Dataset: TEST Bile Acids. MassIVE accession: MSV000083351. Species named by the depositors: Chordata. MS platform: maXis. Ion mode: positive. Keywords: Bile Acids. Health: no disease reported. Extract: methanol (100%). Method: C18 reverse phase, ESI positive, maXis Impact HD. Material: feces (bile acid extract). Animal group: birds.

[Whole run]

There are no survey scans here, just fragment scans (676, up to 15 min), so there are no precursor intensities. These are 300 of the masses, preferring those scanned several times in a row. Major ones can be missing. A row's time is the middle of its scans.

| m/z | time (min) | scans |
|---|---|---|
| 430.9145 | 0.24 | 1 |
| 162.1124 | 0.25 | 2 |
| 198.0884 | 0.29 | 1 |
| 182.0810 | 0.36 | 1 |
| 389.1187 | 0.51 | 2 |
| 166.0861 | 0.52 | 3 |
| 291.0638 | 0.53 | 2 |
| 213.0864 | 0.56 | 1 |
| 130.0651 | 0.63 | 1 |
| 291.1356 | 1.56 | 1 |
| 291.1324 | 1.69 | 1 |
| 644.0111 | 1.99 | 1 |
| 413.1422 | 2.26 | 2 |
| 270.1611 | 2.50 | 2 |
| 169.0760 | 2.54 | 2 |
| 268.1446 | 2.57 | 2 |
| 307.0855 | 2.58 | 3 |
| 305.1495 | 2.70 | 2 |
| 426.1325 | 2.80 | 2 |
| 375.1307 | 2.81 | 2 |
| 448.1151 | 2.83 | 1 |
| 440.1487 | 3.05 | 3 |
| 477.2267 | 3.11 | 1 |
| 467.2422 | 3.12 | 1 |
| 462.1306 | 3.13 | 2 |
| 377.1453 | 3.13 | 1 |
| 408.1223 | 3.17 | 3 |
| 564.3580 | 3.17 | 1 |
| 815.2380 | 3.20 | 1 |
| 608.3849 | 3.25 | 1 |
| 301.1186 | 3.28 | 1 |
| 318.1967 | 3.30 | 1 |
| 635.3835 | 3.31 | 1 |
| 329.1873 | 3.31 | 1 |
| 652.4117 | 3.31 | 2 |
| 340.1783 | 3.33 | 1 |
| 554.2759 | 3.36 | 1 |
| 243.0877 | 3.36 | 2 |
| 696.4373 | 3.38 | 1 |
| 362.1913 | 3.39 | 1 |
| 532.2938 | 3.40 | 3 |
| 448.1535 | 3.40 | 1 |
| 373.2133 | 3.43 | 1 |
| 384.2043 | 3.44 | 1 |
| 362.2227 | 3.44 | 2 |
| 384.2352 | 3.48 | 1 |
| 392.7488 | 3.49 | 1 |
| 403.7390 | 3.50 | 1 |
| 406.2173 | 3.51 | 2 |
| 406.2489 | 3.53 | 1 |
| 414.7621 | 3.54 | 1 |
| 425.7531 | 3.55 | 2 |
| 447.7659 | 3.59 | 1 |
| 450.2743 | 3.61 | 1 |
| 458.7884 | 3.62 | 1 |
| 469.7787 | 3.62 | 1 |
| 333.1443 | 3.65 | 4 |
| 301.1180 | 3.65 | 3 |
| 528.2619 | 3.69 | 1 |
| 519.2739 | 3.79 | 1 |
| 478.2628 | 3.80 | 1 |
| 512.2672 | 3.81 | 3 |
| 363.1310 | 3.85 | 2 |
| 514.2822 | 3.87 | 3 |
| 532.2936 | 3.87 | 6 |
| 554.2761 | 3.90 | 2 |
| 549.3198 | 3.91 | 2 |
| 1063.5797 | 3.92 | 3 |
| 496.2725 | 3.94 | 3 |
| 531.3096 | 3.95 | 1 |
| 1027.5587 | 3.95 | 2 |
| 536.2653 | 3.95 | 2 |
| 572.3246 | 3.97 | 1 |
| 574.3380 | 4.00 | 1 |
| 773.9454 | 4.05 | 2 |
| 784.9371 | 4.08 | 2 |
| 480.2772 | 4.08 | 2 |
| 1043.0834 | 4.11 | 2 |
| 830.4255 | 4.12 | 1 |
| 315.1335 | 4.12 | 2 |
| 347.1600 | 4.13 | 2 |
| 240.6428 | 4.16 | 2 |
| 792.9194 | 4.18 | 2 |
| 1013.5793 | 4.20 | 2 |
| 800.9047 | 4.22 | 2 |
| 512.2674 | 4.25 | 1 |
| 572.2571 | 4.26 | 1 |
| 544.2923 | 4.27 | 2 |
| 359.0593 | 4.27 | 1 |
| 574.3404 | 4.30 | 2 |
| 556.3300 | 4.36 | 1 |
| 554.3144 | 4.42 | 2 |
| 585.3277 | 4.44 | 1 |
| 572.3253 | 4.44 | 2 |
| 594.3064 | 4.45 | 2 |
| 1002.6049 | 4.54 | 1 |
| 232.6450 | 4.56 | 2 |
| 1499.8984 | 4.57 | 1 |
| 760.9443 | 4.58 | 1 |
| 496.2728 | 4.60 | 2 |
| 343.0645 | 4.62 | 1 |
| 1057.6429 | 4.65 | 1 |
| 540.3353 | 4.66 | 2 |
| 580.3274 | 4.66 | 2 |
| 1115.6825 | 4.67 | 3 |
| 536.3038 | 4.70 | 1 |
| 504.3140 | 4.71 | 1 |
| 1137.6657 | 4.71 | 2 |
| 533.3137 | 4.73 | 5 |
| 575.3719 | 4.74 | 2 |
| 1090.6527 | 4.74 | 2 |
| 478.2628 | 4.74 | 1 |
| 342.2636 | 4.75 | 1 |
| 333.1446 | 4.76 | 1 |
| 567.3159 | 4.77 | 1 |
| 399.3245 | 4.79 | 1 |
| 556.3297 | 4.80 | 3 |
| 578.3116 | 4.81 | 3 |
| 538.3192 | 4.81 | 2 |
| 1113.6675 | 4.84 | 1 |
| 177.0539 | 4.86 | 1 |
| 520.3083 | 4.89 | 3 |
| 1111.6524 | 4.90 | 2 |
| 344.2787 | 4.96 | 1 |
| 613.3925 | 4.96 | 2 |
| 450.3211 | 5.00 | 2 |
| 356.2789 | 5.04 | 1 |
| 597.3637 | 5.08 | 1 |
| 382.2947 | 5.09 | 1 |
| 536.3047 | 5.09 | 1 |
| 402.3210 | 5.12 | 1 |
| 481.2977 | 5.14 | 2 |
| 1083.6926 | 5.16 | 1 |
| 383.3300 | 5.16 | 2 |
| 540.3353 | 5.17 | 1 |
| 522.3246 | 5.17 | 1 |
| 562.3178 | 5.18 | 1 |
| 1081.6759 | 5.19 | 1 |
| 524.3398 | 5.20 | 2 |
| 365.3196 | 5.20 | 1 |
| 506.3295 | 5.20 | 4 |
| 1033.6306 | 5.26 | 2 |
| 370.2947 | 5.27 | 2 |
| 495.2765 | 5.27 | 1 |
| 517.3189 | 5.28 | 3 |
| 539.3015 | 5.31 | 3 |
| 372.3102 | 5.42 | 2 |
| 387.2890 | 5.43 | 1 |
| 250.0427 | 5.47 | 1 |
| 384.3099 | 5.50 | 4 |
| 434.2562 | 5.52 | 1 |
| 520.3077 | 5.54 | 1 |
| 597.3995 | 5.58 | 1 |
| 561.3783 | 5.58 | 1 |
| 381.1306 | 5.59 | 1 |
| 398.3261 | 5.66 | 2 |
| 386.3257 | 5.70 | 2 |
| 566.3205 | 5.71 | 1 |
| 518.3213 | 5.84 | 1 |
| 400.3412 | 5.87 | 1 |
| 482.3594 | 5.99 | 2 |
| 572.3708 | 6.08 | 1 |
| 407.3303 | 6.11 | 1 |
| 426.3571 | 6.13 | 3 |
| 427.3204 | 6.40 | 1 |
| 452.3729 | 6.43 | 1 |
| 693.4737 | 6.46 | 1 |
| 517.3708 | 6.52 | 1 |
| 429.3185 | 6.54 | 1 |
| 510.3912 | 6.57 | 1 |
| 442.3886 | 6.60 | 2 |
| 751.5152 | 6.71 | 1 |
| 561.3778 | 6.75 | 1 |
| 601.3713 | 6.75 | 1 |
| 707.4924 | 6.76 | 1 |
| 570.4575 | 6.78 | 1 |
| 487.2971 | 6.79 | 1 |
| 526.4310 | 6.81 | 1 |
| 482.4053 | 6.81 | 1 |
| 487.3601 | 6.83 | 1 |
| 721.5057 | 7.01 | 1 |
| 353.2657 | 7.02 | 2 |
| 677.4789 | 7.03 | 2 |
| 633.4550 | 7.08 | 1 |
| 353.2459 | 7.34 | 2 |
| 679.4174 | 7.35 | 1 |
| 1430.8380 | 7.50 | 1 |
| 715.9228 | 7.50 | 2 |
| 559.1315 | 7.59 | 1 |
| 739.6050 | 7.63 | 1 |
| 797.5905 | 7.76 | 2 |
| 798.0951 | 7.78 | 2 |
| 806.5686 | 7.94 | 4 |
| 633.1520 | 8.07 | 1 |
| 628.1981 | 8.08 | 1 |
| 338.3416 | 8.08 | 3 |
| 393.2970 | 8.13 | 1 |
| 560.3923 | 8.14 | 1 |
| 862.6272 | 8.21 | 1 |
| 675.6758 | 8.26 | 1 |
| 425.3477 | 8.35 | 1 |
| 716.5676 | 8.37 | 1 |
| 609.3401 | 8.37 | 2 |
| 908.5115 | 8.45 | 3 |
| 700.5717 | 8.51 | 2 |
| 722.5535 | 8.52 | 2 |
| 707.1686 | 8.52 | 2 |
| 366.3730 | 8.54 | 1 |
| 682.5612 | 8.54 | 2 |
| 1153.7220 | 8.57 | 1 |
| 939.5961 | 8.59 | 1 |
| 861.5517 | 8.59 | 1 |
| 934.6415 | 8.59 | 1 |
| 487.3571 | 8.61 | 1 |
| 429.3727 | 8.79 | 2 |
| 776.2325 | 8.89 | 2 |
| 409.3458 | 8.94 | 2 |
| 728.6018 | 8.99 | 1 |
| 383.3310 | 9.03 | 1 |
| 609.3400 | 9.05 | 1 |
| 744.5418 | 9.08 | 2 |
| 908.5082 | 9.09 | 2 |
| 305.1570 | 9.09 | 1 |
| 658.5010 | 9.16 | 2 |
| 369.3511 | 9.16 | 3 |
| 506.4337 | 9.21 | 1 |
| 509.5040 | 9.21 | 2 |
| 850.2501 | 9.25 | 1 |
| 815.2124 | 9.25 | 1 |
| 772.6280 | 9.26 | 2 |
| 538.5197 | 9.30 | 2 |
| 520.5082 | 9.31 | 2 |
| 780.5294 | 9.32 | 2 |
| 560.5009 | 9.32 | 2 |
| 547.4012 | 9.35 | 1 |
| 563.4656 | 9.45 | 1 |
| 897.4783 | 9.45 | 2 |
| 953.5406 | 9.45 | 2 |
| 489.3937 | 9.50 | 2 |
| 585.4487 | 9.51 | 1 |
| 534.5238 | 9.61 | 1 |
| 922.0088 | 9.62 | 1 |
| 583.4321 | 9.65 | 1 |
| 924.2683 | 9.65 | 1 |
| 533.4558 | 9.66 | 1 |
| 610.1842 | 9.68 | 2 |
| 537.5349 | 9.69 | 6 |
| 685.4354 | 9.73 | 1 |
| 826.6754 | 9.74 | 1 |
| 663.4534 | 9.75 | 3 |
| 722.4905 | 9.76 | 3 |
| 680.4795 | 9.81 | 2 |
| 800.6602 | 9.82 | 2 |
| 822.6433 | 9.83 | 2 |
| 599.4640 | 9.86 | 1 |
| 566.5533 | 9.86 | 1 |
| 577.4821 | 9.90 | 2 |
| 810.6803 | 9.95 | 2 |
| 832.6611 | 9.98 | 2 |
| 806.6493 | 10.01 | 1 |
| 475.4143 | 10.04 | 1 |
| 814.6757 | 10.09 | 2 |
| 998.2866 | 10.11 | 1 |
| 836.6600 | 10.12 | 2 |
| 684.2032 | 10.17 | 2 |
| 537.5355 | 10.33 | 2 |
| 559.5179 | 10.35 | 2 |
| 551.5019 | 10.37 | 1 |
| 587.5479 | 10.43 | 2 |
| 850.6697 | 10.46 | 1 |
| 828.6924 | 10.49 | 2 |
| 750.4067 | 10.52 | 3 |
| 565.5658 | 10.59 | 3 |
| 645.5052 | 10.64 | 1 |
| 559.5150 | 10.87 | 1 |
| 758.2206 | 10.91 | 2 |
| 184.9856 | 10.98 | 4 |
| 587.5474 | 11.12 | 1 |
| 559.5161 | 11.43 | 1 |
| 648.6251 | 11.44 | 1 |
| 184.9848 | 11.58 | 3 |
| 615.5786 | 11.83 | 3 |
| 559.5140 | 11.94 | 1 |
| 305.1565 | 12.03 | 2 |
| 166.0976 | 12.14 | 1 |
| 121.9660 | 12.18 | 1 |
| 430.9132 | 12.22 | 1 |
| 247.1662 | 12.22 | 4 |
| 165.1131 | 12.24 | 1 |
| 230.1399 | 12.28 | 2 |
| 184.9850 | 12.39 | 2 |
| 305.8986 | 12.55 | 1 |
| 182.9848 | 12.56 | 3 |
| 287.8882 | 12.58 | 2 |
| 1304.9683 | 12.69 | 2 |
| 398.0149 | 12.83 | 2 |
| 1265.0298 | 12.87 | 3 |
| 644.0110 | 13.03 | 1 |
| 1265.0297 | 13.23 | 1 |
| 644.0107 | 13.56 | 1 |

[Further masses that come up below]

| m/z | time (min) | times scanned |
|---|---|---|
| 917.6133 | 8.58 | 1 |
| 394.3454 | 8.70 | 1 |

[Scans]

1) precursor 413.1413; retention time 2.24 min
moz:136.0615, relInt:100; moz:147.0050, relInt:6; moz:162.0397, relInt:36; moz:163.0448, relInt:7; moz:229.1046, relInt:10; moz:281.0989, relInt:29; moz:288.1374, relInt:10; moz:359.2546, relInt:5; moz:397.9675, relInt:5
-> Likely N6-Threonylcarbamoyladenosine, CC(O)C(NC(=O)Nc1ncnc2c1ncn2C1OC(CO)C(O)C1O)C(=O)O (C15H20N6O8, [M+H]+).
Ranked candidates for C15H20N6O8 [M+H]+: N6-Threonylcarbamoyladenosine, CC(O)C(NC(=O)Nc1ncnc2c1ncn2C1OC(CO)C(O)C1O)C(=O)O: 0.73; other: 0.27
Assigned peaks: 136.0615 C5H6N5+ protonated adenine; 162.0397 C5H8NO5+; 229.1046 C7H13N6O3+ loss of C8H8O5; 281.0989 C10H13N6O4+ (*n1cnc2c(NC(=O)NC(C(=O)O)C(C)O)ncnc21)

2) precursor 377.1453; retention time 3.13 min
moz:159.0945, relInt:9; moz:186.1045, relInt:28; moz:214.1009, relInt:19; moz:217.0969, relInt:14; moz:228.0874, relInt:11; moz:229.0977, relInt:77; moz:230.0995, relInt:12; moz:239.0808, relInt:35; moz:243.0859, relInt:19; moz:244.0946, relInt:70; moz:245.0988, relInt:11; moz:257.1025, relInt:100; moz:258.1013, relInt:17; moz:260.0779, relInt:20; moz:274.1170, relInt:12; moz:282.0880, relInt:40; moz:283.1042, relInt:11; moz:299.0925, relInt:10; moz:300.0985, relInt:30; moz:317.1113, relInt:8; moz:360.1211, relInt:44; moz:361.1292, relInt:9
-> Likely Riboflavin, Cc1cc2nc3c(=O)[nH]c(=O)nc-3n(CC(O)C(O)C(O)CO)c2cc1C (C17H20N4O6, [M+H]+). Likely class: Pteridines and derivatives.
Ranked candidates for C17H20N4O6 [M+H]+: Riboflavin, Cc1cc2nc3c(=O)[nH]c(=O)nc-3n(CC(O)C(O)C(O)CO)c2cc1C: 0.78; other: 0.22
Assigned peaks: 186.1045 C13H14O+•; 217.0969 C12H13N2O2+ loss of C5H8N2O4; 229.0977 C13H13N2O2+ loss of C4H8N2O4; 239.0808 C14H11N2O2+ loss of C3H10N2O4; 243.0859 C11H15O6+ loss of C6H6N4; 260.0779 C13H12N2O4+•; 282.0880 C15H12N3O3+; 283.1042 C11H15N4O5+ loss of C6H6O

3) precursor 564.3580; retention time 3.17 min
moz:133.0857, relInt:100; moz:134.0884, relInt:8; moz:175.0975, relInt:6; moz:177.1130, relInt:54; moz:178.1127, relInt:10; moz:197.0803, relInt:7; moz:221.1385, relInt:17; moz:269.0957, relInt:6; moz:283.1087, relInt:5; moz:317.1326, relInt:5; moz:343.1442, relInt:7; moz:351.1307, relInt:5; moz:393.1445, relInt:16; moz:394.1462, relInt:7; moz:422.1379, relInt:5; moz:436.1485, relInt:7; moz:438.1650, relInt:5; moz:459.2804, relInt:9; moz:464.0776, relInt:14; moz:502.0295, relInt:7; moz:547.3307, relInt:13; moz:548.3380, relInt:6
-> Likely dodecaethylene glycol, OCCOCCOCCOCCOCCOCCOCCOCCOCCOCCOCCOCCO (C24H50O13, [M+NH4]+).
Ranked candidates for C24H50O13 [M+NH4]+: dodecaethylene glycol, OCCOCCOCCOCCOCCOCCOCCOCCOCCOCCOCCOCCO: 0.79; OCCOCCOCCOCCOCCOCCCCOCCOCCOCCOCCOCCOO: 0.04; other: 0.17
Assigned peaks: 133.0857 C6H13O3+ (*CCOCCOCCO); 197.0803 C10H13O4+; 221.1385 C10H21O5+ (*CCOCCOCCOCCOCCO); 459.2804 C20H43O11+ (*OCCOCCOCCOCCOCCOCCOCCOCCOCCOCCO); 547.3307 C24H51O13+ loss of NH3

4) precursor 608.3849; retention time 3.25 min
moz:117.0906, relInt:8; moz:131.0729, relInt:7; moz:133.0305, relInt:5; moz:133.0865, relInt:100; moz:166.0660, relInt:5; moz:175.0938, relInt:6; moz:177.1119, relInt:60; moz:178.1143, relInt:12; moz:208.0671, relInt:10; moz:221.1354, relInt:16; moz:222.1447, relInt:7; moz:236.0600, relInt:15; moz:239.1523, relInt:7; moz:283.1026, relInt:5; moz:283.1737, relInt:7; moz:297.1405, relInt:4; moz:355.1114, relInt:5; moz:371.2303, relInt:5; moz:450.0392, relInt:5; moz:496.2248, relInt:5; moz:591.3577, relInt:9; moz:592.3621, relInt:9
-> Tentatively HO-PEG13-OH, OCCOCCOCCOCCOCCOCCOCCOCCOCCOCCOCCOCCOCCO (C26H54O14, [M+NH4]+).
Ranked candidates for C26H54O14 [M+NH4]+: HO-PEG13-OH, OCCOCCOCCOCCOCCOCCOCCOCCOCCOCCOCCOCCOCCO: 0.70; other: 0.30
Assigned peaks: 117.0906 C6H13O2+; 133.0865 C6H13O3+; 177.1119 C8H17O4+; 283.1026 C10H19O9+; 283.1737 C12H27O7+; 591.3577 C26H55O14+ loss of NH3

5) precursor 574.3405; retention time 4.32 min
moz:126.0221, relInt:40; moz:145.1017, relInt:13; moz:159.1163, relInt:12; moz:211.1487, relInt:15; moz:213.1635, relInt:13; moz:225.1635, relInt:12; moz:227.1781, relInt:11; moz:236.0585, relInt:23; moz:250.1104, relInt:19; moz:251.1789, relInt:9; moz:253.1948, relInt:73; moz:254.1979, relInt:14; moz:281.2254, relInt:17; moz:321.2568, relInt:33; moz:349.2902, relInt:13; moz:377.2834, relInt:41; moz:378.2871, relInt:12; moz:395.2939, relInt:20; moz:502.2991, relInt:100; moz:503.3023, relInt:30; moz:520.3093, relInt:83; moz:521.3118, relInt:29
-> Level 2: C29H51NO8S | [M+H]+ | S(=O)(=O)(O)CCNC(=O)C(C)C(O)CCC(C)C1CCC2C3C(O)CC4CC(O)CCC4(C)C3CC(O)C12C.
Assigned peaks: 126.0221 C2H8NO3S+; 145.1017 C11H13+; 159.1163 C12H15+; 211.1487 C16H19+; 213.1635 C16H21+; 225.1635 C17H21+; 227.1781 C17H23+; 236.0585 C8H14NO5S+; 250.1104 C10H20NO4S+; 253.1948 C19H25+; 281.2254 C21H29+; 377.2834 C27H37O+; 395.2939 C27H39O2+; 502.2991 C29H44NO4S+; 520.3093 C29H46NO5S+ loss of 3 H2O

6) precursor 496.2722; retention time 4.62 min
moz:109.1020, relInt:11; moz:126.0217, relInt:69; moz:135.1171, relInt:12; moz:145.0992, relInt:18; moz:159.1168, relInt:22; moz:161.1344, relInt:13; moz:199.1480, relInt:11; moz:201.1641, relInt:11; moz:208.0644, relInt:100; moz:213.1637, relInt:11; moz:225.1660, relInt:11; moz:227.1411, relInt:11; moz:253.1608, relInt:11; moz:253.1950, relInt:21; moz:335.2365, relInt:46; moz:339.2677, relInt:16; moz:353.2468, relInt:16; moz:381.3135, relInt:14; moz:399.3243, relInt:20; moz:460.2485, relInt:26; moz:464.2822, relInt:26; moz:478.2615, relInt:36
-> Likely CC(CCC(=O)NCCS(=O)(=O)O)C1CCC2C3C(O)CC4CC(=O)CCC4(C)C3CC(O)C12C or a close isomer (C26H43NO7S, [M+H-H2O]+). Likely class: Steroids and steroid derivatives.
Ranked candidates: CC(CCC(=O)NCCS(=O)(=O)O)C1CCC2C3C(O)CC4CC(=O)CCC4(C)C3CC(O)C12C as [M+H-H2O]+: 0.19; CC(CCC(=O)NCCS(=O)(=O)O)C1CCC2C3CCC4CC(=O)CCC4(C)C3=CC(O)C12C as [M+H]+ (in silico): 0.11; other: 0.70
Assigned peaks: 126.0217 C2H8NO3S+; 135.1171 C10H15+; 159.1168 C12H15+; 199.1480 C15H19+; 201.1641 C15H21+; 208.0644 C7H14NO4S+; 213.1637 C16H21+; 225.1660 C14H25S+; 253.1608 C15H25OS+; 253.1950 C19H25+; 335.2365 C24H31O+; 339.2677 C24H35O+ loss of C2H7NO5S; 353.2468 C24H33O2+; 478.2615 C26H40NO5S+ loss of H2O

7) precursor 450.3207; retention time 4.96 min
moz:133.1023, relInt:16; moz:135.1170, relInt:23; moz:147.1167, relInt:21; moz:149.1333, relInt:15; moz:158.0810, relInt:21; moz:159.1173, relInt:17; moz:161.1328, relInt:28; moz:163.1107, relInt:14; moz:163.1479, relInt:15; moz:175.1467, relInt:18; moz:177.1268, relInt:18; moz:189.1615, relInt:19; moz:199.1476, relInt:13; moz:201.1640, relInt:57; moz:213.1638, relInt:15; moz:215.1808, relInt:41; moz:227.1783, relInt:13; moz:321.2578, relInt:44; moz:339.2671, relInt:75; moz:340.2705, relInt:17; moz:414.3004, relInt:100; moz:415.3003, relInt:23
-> Level 2: Glycoursodeoxycholic acid | C26H43NO5 | [M+H]+ | CC(CCC(=O)NCC(=O)O)C1CCC2C3C(O)CC4CC(O)CCC4(C)C3CCC12C The spectrum does not separate it from glycodeoxycholic acid (CC(CCC(=O)NCC(=O)O)C1CCC2C3CCC4CC(O)CCC4(C)C3CC(O)C12C).
Assigned peaks: 135.1170 C10H15+; 147.1167 C11H15+; 158.0810 C7H12NO3+; 159.1173 C12H15+; 161.1328 C12H17+; 163.1107 C11H15O+; 177.1268 C12H17O+; 199.1476 C15H19+; 201.1640 C15H21+; 213.1638 C16H21+; 227.1783 C17H23+; 321.2578 C24H33+; 339.2671 C24H35O+; 414.3004 C26H40NO3+ loss of 2 H2O

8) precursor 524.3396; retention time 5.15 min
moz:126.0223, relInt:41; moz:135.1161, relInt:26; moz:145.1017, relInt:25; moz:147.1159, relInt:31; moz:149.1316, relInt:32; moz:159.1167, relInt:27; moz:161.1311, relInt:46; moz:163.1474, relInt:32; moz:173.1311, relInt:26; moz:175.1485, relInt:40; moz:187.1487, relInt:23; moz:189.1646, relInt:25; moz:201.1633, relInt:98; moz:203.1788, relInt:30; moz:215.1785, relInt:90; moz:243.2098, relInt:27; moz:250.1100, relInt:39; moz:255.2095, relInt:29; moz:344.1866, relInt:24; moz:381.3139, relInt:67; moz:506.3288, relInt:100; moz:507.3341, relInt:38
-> [M+H-H2O]+ of C29H51NO6S; a weak lead is 3alpha,7alpha-dihydroxy-5beta-cholestan-26-oyl taurine, CC(CCCC(C)C1CCC2C3C(O)CC4CC(O)CCC4(C)C3CCC12C)C(=O)NCCS(=O)(=O)O or something close to it. Likely class: Steroids and steroid derivatives.
Ranked candidates for C29H51NO6S [M+H-H2O]+: 3alpha,7alpha-dihydroxy-5beta-cholestan-26-oyl taurine, CC(CCCC(C)C1CCC2C3C(O)CC4CC(O)CCC4(C)C3CCC12C)C(=O)NCCS(=O)(=O)O: 0.41; other: 0.59
Assigned peaks: 126.0223 C2H8NO3S+; 135.1161 C10H15+; 145.1017 C11H13+; 147.1159 C11H15+; 149.1316 C11H17+; 159.1167 C12H15+; 163.1474 C12H19+; 175.1485 C13H19+; 187.1487 C14H19+; 201.1633 C15H21+; 203.1788 C15H23+; 215.1785 C16H23+; 243.2098 C18H27+; 250.1100 C10H20NO4S+; 255.2095 C19H27+; 381.3139 C27H41O+; 506.3288 C29H48NO4S+ loss of H2O

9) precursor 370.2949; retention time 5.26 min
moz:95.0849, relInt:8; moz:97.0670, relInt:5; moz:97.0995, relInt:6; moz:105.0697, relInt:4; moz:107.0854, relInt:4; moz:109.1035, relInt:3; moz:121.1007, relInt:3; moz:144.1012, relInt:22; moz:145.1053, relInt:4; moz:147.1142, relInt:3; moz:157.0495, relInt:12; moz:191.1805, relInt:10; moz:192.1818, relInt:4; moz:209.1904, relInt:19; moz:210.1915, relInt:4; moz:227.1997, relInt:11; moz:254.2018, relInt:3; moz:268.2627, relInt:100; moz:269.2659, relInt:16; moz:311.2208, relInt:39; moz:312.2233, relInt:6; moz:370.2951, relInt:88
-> A weak lead: CAR 14:1, C21H40NO4, [M]+.
Assigned peaks: 95.0849 C7H11+; 105.0697 C8H9+; 144.1012 C7H14NO2+; 157.0495 C7H9O4+; 209.1904 C14H25O+ loss of C7H15NO3; 227.1997 C14H27O2+ loss of C7H13NO2; 268.2627 C17H34NO+ loss of C4H6O3; 311.2208 C18H31O4+ loss of C3H9N; 370.2951 C21H40NO4+ (precursor)

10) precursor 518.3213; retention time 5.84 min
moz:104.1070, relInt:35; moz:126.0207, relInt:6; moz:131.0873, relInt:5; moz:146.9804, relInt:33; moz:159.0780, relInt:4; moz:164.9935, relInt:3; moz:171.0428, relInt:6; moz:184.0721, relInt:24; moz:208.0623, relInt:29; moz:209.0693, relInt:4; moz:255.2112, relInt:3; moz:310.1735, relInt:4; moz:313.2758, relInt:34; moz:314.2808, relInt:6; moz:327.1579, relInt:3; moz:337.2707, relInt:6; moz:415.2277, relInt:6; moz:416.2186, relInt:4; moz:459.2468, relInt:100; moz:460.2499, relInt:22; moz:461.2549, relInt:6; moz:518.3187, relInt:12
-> Lipid LPC 16:0 (C24H50NO7P, [M+Na]+); chains and positions are not fixed.
Assigned peaks: 104.1070 C5H14NO+; 313.2758 C22H35N+•; 337.2707 C19H38NaO3+ loss of C5H12NO4P; 459.2468 C21H41NaO7P+ loss of C3H9N; 518.3187 C24H50NNaO7P+ (precursor)

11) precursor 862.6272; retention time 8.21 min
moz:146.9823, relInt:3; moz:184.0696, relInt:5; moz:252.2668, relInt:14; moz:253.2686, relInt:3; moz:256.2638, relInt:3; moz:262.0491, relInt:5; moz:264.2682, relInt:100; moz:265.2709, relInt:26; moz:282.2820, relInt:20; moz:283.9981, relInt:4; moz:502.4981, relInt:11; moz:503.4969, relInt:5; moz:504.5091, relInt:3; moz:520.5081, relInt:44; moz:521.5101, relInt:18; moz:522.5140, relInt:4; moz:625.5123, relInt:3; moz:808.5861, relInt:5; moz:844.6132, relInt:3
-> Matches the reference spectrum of Hex2Cer 18:1;O2/16:0: C46H87NO13, ion [M+H]+.
Assigned peaks: 256.2638 C16H34NO+; 264.2682 C18H34N+; 502.4981 C34H64NO+; 520.5081 C34H66NO2+; 844.6132 C46H86NO12+ loss of H2O

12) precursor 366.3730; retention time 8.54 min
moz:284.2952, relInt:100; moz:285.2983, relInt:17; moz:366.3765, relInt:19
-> Likely N-cyclohexyloctadecanamide, CCCCCCCCCCCCCCCCCC(=O)NC1CCCCC1 or a close isomer (C24H47NO, [M+H]+).
Assigned peaks: 284.2952 C18H38NO+ loss of C6H10; 366.3765 C24H48NO+ (precursor)

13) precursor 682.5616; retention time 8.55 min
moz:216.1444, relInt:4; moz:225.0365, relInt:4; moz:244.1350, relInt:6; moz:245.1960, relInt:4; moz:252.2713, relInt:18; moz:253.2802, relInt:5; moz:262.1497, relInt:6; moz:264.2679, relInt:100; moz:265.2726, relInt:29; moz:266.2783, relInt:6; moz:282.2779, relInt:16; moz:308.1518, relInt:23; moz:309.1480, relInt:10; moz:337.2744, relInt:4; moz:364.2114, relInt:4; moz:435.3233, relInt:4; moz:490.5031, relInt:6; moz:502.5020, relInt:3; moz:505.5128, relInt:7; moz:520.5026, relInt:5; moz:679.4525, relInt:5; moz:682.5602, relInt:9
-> A weak lead: HexCer 34:1;O2, C40H77NO8, [M+H-H2O]+.
Assigned peaks: 264.2679 C18H34N+; 282.2779 C18H36NO+; 364.2114 C20H30NO5+; 682.5602 C40H76NO7+ (precursor)

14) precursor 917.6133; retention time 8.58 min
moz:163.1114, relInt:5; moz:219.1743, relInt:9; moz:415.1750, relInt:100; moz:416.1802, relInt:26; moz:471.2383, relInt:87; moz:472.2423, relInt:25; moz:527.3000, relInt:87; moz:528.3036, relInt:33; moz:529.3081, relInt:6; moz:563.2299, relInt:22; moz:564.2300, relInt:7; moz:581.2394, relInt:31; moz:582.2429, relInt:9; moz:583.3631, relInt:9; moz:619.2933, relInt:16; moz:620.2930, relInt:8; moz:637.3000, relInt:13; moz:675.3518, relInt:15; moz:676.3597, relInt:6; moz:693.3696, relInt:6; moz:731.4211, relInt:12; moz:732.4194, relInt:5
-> Tentatively CC(C)(C)c1cc(CCC(=O)OCC(CO)(COC(=O)CCc2cc(C(C)(C)C)c(O)c(C(C)(C)C)c2)COC(=O)CCc2cc(C(C)(C)C)c(O)c(C(C)(C)C)c2)cc(C(C)(C)C)c1O (C56H84O10, [M+H]+). This scan alone may not settle the call.
Ranked candidates for C56H84O10 [M+H]+: CC(C)(C)c1cc(CCC(=O)OCC(CO)(COC(=O)CCc2cc(C(C)(C)C)c(O)c(C(C)(C)C)c2)COC(=O)CCc2cc(C(C)(C)C)c(O)c(C(C)(C)C)c2)cc(C(C)(C)C)c1O: 0.60; other: 0.40
Assigned peaks: 163.1114 C11H15O+; 219.1743 C15H23O+; 415.1750 C23H27O7+; 471.2383 C27H35O7+; 527.3000 C31H43O7+; 581.2394 C32H37O10+; 583.3631 C35H51O7+; 637.3000 C36H45O10+; 675.3518 C40H51O9+

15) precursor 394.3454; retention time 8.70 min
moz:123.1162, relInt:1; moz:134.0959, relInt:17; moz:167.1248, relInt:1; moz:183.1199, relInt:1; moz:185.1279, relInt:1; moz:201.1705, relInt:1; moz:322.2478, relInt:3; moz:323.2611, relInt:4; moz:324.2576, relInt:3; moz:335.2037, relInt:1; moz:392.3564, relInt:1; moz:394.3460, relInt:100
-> Likely DODPA, CC(C)(C)CC(C)(C)c1ccc(Nc2ccc(C(C)(C)CC(C)(C)C)cc2)cc1 (C28H43N, [M+H]+). Likely class: Benzene and substituted derivatives. This scan alone may not settle the call.
Ranked candidates for C28H43N [M+H]+: DODPA, CC(C)(C)CC(C)(C)c1ccc(Nc2ccc(C(C)(C)CC(C)(C)C)cc2)cc1: 0.72; CCC(C)CC(C)(C)c1ccc(Nc2ccc(C(C)(C)CC(C)(C)C)cc2)cc1: 0.08; CC(C)CCC(C)(C)c1ccc(Nc2ccc(C(C)(C)CC(C)(C)C)cc2)cc1: 0.03; other: 0.17
Assigned peaks: 123.1162 C9H15+; 134.0959 C9H12N+; 323.2611 C23H33N+•; 394.3460 C28H44N+ (precursor)

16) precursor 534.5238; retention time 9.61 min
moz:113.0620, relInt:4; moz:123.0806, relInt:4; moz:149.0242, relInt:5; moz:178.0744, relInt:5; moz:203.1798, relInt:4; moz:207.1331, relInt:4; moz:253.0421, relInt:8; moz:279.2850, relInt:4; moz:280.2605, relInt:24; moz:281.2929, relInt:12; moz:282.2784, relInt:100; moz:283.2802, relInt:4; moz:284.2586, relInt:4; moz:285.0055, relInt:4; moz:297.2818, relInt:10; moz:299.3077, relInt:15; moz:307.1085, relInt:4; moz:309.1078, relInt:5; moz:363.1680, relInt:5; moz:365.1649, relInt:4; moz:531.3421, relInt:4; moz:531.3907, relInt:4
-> A weak lead: Cer 35:1;O2, C35H69NO3, [M+H-H2O]+.
Assigned peaks: 203.1798 C15H23+; 282.2784 C18H36NO+

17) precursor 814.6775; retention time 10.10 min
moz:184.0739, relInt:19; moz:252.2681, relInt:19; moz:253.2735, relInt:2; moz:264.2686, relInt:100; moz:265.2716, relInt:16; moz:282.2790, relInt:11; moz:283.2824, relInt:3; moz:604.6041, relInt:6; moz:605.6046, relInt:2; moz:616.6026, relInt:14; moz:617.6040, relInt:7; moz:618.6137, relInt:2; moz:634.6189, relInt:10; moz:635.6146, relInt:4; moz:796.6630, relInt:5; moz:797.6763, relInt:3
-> Lipid HexCer 41:1;O3 (C47H91NO9, [M+H]+); chains and positions are not fixed.
Assigned peaks: 252.2681 C17H34N+; 264.2686 C18H34N+; 282.2790 C18H36NO+; 604.6041 C40H78NO2+; 616.6026 C41H78NO2+ loss of C6H14O7; 796.6630 C47H90NO8+ loss of H2O

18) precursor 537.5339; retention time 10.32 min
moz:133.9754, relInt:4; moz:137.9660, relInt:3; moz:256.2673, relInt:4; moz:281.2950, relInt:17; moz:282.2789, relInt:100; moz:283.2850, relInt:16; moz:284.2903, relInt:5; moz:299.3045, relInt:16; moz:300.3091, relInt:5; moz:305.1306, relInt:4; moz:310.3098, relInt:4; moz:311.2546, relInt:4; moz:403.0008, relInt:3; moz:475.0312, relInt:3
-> [M+H]+ of C34H68N2O2; a weak lead is N-[2-(hexadecanoylamino)ethyl]hexadecanamide, CCCCCCCCCCCCCCCC(=O)NCCNC(=O)CCCCCCCCCCCCCCC or something close to it. This scan alone may not settle the call.
Assigned peaks: 281.2950 C18H37N2+; 282.2789 C18H36NO+; 299.3045 C18H39N2O+; 310.3098 C20H40NO+

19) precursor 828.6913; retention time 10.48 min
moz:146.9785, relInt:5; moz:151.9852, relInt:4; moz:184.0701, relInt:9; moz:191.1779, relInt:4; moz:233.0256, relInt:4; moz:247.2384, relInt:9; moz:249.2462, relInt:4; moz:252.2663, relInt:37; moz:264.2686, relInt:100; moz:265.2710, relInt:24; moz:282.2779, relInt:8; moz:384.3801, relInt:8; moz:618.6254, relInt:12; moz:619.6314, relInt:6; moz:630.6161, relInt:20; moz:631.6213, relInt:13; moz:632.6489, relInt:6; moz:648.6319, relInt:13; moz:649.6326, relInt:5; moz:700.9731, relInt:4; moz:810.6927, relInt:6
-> A weak lead: HexCer 42:1;O3, C48H93NO9, [M+H]+. The call may need more than this one scan.
Assigned peaks: 264.2686 C18H34N+; 282.2779 C18H36NO+; 630.6161 C42H80NO2+ loss of C6H14O7

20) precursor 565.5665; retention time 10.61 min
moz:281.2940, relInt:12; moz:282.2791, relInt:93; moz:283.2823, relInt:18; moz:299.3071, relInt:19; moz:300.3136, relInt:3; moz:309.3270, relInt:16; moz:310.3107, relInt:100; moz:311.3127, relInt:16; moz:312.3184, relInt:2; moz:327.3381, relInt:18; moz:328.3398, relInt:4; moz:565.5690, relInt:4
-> Likely N-[2-(hexadecanoylamino)ethyl]octadecanamide, CCCCCCCCCCCCCCCCCC(=O)NCCNC(=O)CCCCCCCCCCCCCCC or a close isomer (C36H72N2O2, [M+H]+).
Assigned peaks: 281.2940 C18H37N2+; 282.2791 C18H36NO+; 309.3270 C20H41N2+; 310.3107 C20H40NO+; 565.5690 C36H73N2O2+ (precursor)

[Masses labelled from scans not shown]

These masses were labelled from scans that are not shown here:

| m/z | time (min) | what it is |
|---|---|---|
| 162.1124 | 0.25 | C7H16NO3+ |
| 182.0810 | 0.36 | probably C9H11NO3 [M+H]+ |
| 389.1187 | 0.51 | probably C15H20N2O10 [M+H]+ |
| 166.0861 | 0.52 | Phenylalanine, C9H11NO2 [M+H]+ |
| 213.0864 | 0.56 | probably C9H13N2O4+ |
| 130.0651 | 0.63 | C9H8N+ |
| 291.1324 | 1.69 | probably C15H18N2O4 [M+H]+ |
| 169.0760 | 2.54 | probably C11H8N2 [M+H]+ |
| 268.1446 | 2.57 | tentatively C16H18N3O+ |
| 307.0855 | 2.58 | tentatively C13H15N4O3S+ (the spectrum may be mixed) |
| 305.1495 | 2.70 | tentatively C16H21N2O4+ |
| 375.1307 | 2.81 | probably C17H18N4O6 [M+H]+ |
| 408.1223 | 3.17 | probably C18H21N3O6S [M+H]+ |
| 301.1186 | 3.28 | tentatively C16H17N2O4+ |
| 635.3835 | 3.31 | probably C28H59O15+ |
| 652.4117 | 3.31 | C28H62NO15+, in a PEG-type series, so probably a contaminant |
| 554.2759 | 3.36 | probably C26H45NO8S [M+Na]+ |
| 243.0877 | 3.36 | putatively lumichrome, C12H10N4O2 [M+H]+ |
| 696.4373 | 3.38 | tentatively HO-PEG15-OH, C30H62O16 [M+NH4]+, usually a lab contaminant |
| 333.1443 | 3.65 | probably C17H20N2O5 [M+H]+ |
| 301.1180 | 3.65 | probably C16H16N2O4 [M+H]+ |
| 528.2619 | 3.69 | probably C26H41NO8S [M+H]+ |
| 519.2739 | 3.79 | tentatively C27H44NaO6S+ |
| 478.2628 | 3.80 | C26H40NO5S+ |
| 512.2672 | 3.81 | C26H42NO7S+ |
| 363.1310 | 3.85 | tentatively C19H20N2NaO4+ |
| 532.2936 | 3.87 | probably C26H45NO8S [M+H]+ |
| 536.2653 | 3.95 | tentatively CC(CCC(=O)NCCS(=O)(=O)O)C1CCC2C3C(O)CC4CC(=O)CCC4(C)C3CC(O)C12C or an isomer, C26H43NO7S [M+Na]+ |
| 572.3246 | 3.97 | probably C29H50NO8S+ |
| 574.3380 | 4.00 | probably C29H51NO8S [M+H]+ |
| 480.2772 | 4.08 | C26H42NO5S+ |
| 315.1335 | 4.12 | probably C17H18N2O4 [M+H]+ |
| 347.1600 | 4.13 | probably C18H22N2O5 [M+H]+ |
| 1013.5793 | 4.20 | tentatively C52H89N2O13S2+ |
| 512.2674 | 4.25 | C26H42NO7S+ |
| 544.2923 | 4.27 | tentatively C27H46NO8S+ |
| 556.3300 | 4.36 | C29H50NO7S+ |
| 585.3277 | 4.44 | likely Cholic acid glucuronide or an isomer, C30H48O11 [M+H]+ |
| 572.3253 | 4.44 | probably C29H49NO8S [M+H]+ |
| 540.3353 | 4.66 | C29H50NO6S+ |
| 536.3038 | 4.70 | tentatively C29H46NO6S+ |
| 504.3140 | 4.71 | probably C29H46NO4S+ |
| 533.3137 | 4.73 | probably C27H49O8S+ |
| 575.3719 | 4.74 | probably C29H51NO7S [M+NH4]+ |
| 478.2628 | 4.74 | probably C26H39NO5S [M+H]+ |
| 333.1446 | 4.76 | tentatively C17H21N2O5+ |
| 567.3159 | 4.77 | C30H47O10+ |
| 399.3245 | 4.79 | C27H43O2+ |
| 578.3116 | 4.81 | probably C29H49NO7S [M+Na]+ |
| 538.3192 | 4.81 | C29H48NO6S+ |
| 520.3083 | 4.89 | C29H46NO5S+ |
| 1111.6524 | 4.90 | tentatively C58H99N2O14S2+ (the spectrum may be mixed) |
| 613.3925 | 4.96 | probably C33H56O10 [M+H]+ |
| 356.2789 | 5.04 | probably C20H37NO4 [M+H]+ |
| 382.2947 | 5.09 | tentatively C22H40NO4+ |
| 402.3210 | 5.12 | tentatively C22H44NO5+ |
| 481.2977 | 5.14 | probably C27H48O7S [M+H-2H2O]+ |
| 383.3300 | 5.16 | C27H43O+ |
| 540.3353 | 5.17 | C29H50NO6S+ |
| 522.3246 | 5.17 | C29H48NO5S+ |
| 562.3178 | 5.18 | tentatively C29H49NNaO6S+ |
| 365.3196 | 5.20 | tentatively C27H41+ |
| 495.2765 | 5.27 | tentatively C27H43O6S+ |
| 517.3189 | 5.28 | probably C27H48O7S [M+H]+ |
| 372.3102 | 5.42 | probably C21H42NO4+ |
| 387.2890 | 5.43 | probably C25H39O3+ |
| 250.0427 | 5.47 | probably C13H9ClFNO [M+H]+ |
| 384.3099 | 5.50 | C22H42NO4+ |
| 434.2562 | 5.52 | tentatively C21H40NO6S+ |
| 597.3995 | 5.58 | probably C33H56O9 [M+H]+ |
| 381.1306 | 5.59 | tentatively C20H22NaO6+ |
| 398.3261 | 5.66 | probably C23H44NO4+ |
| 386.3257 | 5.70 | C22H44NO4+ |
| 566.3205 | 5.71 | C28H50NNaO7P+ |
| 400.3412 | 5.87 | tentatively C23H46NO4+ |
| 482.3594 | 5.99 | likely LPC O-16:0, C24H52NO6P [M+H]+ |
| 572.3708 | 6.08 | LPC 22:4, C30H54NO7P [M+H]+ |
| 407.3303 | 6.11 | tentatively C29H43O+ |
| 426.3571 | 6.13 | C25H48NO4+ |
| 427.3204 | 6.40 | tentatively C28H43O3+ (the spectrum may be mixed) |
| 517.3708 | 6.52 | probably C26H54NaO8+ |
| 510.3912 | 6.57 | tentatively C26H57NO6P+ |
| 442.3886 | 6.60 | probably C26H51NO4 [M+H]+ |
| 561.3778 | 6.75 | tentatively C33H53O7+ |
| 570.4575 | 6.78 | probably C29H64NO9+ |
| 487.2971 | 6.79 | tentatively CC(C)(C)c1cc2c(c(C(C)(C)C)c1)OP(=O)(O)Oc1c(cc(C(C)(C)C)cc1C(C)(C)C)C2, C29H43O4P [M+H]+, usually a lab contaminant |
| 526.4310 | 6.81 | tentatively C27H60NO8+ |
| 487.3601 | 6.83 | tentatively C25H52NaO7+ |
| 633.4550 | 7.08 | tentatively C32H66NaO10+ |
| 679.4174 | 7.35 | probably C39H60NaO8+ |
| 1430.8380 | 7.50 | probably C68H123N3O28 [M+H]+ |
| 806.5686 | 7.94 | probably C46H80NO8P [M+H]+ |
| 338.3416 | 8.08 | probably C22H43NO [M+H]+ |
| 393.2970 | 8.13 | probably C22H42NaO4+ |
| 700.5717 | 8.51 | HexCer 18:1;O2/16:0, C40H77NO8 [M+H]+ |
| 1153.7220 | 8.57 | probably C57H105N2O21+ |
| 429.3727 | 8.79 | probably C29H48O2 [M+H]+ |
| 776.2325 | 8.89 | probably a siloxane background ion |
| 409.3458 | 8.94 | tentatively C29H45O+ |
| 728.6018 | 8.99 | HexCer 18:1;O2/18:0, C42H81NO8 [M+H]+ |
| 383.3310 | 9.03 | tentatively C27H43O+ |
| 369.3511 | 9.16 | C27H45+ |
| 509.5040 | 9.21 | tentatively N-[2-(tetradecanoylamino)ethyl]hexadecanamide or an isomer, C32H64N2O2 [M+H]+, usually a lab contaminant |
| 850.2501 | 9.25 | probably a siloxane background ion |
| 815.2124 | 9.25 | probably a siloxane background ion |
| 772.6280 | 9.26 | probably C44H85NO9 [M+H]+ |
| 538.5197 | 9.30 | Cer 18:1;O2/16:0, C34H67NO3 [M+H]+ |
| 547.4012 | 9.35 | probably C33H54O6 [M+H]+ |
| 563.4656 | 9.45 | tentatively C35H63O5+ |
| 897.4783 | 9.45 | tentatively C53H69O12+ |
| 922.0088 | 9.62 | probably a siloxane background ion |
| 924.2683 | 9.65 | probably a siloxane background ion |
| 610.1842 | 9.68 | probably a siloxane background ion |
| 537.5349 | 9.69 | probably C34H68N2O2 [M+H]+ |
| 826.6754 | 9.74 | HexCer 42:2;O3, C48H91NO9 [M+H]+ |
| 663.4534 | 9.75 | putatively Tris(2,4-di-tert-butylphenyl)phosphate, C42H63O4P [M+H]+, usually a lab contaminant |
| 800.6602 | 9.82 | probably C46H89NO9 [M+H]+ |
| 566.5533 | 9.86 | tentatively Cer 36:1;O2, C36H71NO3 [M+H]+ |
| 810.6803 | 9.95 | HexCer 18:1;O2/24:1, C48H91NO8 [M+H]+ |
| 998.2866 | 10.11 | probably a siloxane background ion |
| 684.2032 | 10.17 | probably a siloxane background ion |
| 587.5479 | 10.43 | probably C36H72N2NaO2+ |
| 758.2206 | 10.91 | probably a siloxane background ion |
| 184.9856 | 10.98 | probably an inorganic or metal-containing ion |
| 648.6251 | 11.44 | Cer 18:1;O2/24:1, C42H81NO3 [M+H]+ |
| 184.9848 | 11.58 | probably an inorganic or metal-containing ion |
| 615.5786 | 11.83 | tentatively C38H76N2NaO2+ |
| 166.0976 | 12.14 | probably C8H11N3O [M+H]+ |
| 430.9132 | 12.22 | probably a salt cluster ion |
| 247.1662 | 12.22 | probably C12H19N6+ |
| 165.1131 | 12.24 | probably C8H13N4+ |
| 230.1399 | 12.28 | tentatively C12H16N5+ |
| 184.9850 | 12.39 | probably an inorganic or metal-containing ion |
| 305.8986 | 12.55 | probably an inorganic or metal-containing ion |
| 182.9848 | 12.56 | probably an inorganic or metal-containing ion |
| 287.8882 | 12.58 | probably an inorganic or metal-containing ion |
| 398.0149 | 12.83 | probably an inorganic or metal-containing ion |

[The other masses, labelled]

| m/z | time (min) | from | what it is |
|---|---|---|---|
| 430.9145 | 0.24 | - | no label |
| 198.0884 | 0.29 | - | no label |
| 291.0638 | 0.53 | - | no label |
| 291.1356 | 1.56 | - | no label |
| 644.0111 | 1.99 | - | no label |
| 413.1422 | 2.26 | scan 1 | likely N6-Threonylcarbamoyladenosine, C15H20N6O8 [M+H]+ |
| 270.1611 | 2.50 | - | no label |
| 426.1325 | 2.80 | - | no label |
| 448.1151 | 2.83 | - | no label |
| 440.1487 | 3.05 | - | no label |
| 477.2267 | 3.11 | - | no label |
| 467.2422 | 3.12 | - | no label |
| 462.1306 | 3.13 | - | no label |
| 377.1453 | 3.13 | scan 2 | likely Riboflavin, C17H20N4O6 [M+H]+ |
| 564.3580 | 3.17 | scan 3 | likely dodecaethylene glycol, C24H50O13 [M+NH4]+, usually a lab contaminant |
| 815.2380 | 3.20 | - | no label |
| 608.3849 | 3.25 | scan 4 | tentatively HO-PEG13-OH, C26H54O14 [M+NH4]+, usually a lab contaminant |
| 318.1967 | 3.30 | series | likely an ethoxylated polymer, in a series with steps of C2H4O |
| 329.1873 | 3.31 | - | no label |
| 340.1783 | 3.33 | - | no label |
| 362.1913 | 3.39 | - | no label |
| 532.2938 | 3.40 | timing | probably [M+H]+ of the molecule that gives 554.2759 (C26H45NO8S) |
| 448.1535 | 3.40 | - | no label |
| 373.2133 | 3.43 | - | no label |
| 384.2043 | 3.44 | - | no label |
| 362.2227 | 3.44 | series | likely an ethoxylated polymer, in a series with steps of C2H4O |
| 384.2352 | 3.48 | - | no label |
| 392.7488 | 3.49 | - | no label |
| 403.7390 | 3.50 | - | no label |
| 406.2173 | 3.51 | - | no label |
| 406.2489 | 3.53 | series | likely an ethoxylated polymer, in a series with steps of C2H4O |
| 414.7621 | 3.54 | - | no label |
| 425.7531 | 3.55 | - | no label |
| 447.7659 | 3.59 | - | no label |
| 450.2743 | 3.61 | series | likely an ethoxylated polymer, in a series with steps of C2H4O |
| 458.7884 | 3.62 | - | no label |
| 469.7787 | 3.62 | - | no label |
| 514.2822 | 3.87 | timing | probably [M+H-H2O]+ of the molecule that gives 532.2936 (C26H45NO8S) |
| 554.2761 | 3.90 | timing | probably [M+Na]+ of the molecule that gives 532.2936 (C26H45NO8S) |
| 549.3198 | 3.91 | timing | probably [M+NH4]+ of the molecule that gives 532.2936 (C26H45NO8S) |
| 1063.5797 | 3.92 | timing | probably [2M+H]+ of the molecule that gives 532.2936 (C26H45NO8S) |
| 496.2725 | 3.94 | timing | probably [M+H-H2O]+ of the molecule that gives 536.2653 (C26H43NO7S) |
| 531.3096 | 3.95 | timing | probably [M+NH4]+ of the molecule that gives 536.2653 (C26H43NO7S) |
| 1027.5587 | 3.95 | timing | probably [2M+H]+ of the molecule that gives 536.2653 (C26H43NO7S) |
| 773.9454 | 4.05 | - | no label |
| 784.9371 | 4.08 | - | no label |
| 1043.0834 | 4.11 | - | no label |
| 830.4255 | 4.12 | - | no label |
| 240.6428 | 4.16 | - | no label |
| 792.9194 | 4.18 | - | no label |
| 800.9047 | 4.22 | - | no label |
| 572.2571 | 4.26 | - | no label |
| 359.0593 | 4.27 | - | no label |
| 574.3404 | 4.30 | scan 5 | putatively CC(CCC(O)C(C)C(=O)NCCS(=O)(=O)O)C1CCC2C3C(O)CC4CC(O)CCC4(C)C3CC(O)C12C, C29H51NO8S [M+H]+ |
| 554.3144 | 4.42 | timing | probably [M+H-H2O]+ of the molecule that gives 572.3253 (C29H49NO8S) |
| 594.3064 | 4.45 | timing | probably [M+Na]+ of the molecule that gives 572.3253 (C29H49NO8S) |
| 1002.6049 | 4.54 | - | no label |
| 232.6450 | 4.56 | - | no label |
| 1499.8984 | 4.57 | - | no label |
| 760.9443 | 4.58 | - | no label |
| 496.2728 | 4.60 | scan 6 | likely CC(CCC(=O)NCCS(=O)(=O)O)C1CCC2C3C(O)CC4CC(=O)CCC4(C)C3CC(O)C12C or an isomer, C26H43NO7S [M+H-H2O]+ |
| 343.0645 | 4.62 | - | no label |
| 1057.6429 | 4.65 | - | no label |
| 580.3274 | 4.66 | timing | probably [M+Na]+ of the molecule that gives 575.3719 (C29H51NO7S) |
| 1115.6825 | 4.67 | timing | probably [2M+H]+ of the molecule that gives 575.3719 (C29H51NO7S) |
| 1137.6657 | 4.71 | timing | probably [2M+Na]+ of the molecule that gives 575.3719 (C29H51NO7S) |
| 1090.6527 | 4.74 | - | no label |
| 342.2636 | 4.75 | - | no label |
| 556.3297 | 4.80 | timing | probably [M+H]+ of the molecule that gives 578.3116 (C29H49NO7S) |
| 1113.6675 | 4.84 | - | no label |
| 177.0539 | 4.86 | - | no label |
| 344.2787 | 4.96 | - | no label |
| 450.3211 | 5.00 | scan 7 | putatively Glycoursodeoxycholic acid or an isomer, C26H43NO5 [M+H]+ |
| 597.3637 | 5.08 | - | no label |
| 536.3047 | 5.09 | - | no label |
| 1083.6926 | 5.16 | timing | probably [2M+H]+ of the molecule that gives 524.3398 (C29H51NO6S) |
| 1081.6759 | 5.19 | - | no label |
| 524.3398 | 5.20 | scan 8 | tentatively 3alpha,7alpha-dihydroxy-5beta-cholestan-26-oyl taurine or an isomer, C29H51NO6S [M+H-H2O]+ |
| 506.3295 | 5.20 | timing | probably [M+H-2H2O]+ of the molecule that gives 524.3398 (C29H51NO6S) |
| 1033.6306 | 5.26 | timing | probably [2M+H]+ of the molecule that gives 517.3189 (C27H48O7S) |
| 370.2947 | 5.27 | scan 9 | tentatively CAR 14:1, C21H40NO4 [M]+ |
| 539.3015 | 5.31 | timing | probably [M+Na]+ of the molecule that gives 517.3189 (C27H48O7S) |
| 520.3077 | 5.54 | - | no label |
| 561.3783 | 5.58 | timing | probably [M+H-2H2O]+ of the molecule that gives 597.3995 (C33H56O9) |
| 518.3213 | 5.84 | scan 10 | LPC 16:0, C24H50NO7P [M+Na]+ |
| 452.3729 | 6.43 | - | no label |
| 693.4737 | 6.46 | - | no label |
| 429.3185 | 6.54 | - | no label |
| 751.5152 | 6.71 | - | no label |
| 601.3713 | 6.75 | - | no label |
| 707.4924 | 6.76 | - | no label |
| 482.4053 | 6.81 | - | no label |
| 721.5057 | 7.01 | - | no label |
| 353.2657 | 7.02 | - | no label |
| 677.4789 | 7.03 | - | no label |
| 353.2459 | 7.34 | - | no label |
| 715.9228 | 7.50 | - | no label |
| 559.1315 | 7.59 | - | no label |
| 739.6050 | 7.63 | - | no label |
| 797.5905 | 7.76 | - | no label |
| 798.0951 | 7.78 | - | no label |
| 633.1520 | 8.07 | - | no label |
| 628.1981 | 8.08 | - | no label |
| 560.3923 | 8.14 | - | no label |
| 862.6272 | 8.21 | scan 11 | putatively Hex2Cer 18:1;O2/16:0, C46H87NO13 [M+H]+ |
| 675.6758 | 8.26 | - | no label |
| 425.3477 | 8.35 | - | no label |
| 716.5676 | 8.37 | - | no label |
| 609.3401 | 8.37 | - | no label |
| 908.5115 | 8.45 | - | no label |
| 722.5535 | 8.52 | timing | probably [M+Na]+ of the molecule that gives 700.5717 (HexCer 18:1;O2/16:0) |
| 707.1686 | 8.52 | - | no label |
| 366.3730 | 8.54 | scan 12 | likely N-cyclohexyloctadecanamide or an isomer, C24H47NO [M+H]+, usually a lab contaminant |
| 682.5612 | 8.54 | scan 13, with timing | probably [M+H-H2O]+ of the molecule that gives 700.5717 (HexCer 18:1;O2/16:0) |
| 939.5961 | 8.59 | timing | probably [M+Na]+ of the molecule that gives 917.6133 (C56H84O10), usually a lab contaminant |
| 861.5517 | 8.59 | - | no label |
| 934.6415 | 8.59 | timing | probably [M+NH4]+ of the molecule that gives 917.6133 (C56H84O10), usually a lab contaminant |
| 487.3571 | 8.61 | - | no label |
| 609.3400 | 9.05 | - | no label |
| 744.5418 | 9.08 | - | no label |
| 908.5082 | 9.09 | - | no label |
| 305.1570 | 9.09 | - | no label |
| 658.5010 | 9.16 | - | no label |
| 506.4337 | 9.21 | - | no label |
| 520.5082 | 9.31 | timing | probably [M+H-H2O]+ of the molecule that gives 538.5197 (Cer 18:1;O2/16:0) |
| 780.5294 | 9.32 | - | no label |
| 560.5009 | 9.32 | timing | probably [M+Na]+ of the molecule that gives 538.5197 (Cer 18:1;O2/16:0) |
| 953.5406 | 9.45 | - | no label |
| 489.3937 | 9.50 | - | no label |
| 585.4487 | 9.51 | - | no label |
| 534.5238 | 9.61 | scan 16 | tentatively Cer 35:1;O2, C35H69NO3 [M+H-H2O]+ |
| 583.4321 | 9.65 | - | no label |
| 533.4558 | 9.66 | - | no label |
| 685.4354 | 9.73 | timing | probably [M+Na]+ of the molecule that gives 663.4534 (putatively Tris(2,4-di-tert-butylphenyl)phosphate), usually a lab contaminant |
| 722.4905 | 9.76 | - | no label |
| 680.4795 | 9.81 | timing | probably [M+NH4]+ of the molecule that gives 663.4534 (putatively Tris(2,4-di-tert-butylphenyl)phosphate), usually a lab contaminant |
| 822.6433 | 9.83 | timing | probably [M+Na]+ of the molecule that gives 800.6602 (C46H89NO9) |
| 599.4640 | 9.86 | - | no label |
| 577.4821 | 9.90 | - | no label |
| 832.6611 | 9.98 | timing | probably [M+Na]+ of the molecule that gives 810.6803 (HexCer 18:1;O2/24:1) |
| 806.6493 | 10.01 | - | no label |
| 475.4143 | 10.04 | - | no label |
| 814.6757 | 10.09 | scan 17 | HexCer 41:1;O3, C47H91NO9 [M+H]+ |
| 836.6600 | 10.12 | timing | probably [M+Na]+ of the molecule that gives 814.6757 (HexCer 41:1;O3) |
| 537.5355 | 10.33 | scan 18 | tentatively N-[2-(hexadecanoylamino)ethyl]hexadecanamide or an isomer, C34H68N2O2 [M+H]+, usually a lab contaminant |
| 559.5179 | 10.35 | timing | probably [M+Na]+ of the molecule that gives 537.5355 (tentatively N-[2-(hexadecanoylamino)ethyl]hexadecanamide or an isomer), usually a lab contaminant |
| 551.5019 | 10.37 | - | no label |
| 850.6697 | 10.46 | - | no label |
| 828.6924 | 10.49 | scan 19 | tentatively HexCer 42:1;O3, C48H93NO9 [M+H]+ |
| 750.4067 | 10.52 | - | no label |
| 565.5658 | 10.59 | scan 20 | likely N-[2-(hexadecanoylamino)ethyl]octadecanamide or an isomer, C36H72N2O2 [M+H]+, usually a lab contaminant |
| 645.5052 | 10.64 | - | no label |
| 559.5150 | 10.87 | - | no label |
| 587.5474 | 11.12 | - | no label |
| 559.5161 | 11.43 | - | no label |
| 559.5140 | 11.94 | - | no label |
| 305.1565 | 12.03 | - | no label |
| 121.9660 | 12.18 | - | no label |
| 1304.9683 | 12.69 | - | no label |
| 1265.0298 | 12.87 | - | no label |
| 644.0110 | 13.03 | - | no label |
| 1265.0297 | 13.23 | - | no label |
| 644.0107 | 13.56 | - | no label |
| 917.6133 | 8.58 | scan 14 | tentatively CC(C)(C)c1cc(CCC(=O)OCC(CO)(COC(=O)CCc2cc(C(C)(C)C)c(O)c(C(C)(C)C)c2)COC(=O)CCc2cc(C(C)(C)C)c(O)c(C(C)(C)C)c2)cc(C(C)(C)C)c1O, C56H84O10 [M+H]+, usually a lab contaminant |
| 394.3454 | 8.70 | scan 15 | likely DODPA, C28H43N [M+H]+, usually a lab contaminant |

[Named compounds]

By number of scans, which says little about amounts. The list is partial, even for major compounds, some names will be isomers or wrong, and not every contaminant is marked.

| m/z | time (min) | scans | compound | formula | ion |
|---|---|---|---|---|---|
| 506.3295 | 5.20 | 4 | tentatively 3alpha,7alpha-dihydroxy-5beta-cholestan-26-oyl taurine or an isomer | C29H51NO6S | probably [M+H-2H2O]+ |
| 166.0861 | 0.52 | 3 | Phenylalanine | C9H11NO2 | [M+H]+ |
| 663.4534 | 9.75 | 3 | putatively Tris(2,4-di-tert-butylphenyl)phosphate, usually a lab contaminant | C42H63O4P | [M+H]+ |
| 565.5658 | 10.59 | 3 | likely N-[2-(hexadecanoylamino)ethyl]octadecanamide or an isomer, usually a lab contaminant | C36H72N2O2 | [M+H]+ |
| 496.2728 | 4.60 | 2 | likely CC(CCC(=O)NCCS(=O)(=O)O)C1CCC2C3C(O)CC4CC(=O)CCC4(C)C3CC(O)C12C or an isomer | C26H43NO7S | [M+H-H2O]+ |
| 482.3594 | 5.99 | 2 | likely LPC O-16:0 | C24H52NO6P | [M+H]+ |
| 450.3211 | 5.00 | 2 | putatively Glycoursodeoxycholic acid or an isomer | C26H43NO5 | [M+H]+ |
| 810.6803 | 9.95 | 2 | HexCer 18:1;O2/24:1 | C48H91NO8 | [M+H]+ |
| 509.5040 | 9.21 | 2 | tentatively N-[2-(tetradecanoylamino)ethyl]hexadecanamide or an isomer, usually a lab contaminant | C32H64N2O2 | [M+H]+ |
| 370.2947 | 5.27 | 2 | tentatively CAR 14:1 | C21H40NO4 | [M]+ |
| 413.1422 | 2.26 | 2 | likely N6-Threonylcarbamoyladenosine | C15H20N6O8 | [M+H]+ |
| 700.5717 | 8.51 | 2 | HexCer 18:1;O2/16:0 | C40H77NO8 | [M+H]+ |
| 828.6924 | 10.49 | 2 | tentatively HexCer 42:1;O3 | C48H93NO9 | [M+H]+ |
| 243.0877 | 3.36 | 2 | putatively lumichrome | C12H10N4O2 | [M+H]+ |
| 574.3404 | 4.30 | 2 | putatively CC(CCC(O)C(C)C(=O)NCCS(=O)(=O)O)C1CCC2C3C(O)CC4CC(O)CCC4(C)C3CC(O)C12C | C29H51NO8S | [M+H]+ |
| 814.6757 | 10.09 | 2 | HexCer 41:1;O3 | C47H91NO9 | [M+H]+ |
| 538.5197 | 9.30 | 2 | Cer 18:1;O2/16:0 | C34H67NO3 | [M+H]+ |
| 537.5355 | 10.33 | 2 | tentatively N-[2-(hexadecanoylamino)ethyl]hexadecanamide or an isomer, usually a lab contaminant | C34H68N2O2 | [M+H]+ |
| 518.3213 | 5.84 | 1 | LPC 16:0 | C24H50NO7P | [M+Na]+ |
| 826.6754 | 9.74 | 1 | HexCer 42:2;O3 | C48H91NO9 | [M+H]+ |
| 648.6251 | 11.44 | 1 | Cer 18:1;O2/24:1 | C42H81NO3 | [M+H]+ |
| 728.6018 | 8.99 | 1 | HexCer 18:1;O2/18:0 | C42H81NO8 | [M+H]+ |
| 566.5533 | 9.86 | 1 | tentatively Cer 36:1;O2 | C36H71NO3 | [M+H]+ |
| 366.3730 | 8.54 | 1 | likely N-cyclohexyloctadecanamide or an isomer, usually a lab contaminant | C24H47NO | [M+H]+ |
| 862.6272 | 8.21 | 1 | putatively Hex2Cer 18:1;O2/16:0 | C46H87NO13 | [M+H]+ |
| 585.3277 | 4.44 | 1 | likely Cholic acid glucuronide or an isomer | C30H48O11 | [M+H]+ |
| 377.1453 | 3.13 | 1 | likely Riboflavin | C17H20N4O6 | [M+H]+ |
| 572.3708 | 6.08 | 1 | LPC 22:4 | C30H54NO7P | [M+H]+ |
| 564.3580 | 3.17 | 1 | likely dodecaethylene glycol, usually a lab contaminant | C24H50O13 | [M+NH4]+ |
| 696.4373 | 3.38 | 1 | tentatively HO-PEG15-OH, usually a lab contaminant | C30H62O16 | [M+NH4]+ |
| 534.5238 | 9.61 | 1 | tentatively Cer 35:1;O2 | C35H69NO3 | [M+H-H2O]+ |
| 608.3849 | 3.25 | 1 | tentatively HO-PEG13-OH, usually a lab contaminant | C26H54O14 | [M+NH4]+ |
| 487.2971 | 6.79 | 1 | tentatively CC(C)(C)c1cc2c(c(C(C)(C)C)c1)OP(=O)(O)Oc1c(cc(C(C)(C)C)cc1C(C)(C)C)C2, usually a lab contaminant | C29H43O4P | [M+H]+ |
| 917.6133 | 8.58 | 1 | tentatively CC(C)(C)c1cc(CCC(=O)OCC(CO)(COC(=O)CCc2cc(C(C)(C)C)c(O)c(C(C)(C)C)c2)COC(=O)CCc2cc(C(C)(C)C)c(O)c(C(C)(C)C)c2)cc(C(C)(C)C)c1O, usually a lab contaminant | C56H84O10 | [M+H]+ |
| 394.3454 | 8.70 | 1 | likely DODPA, usually a lab contaminant | C28H43N | [M+H]+ |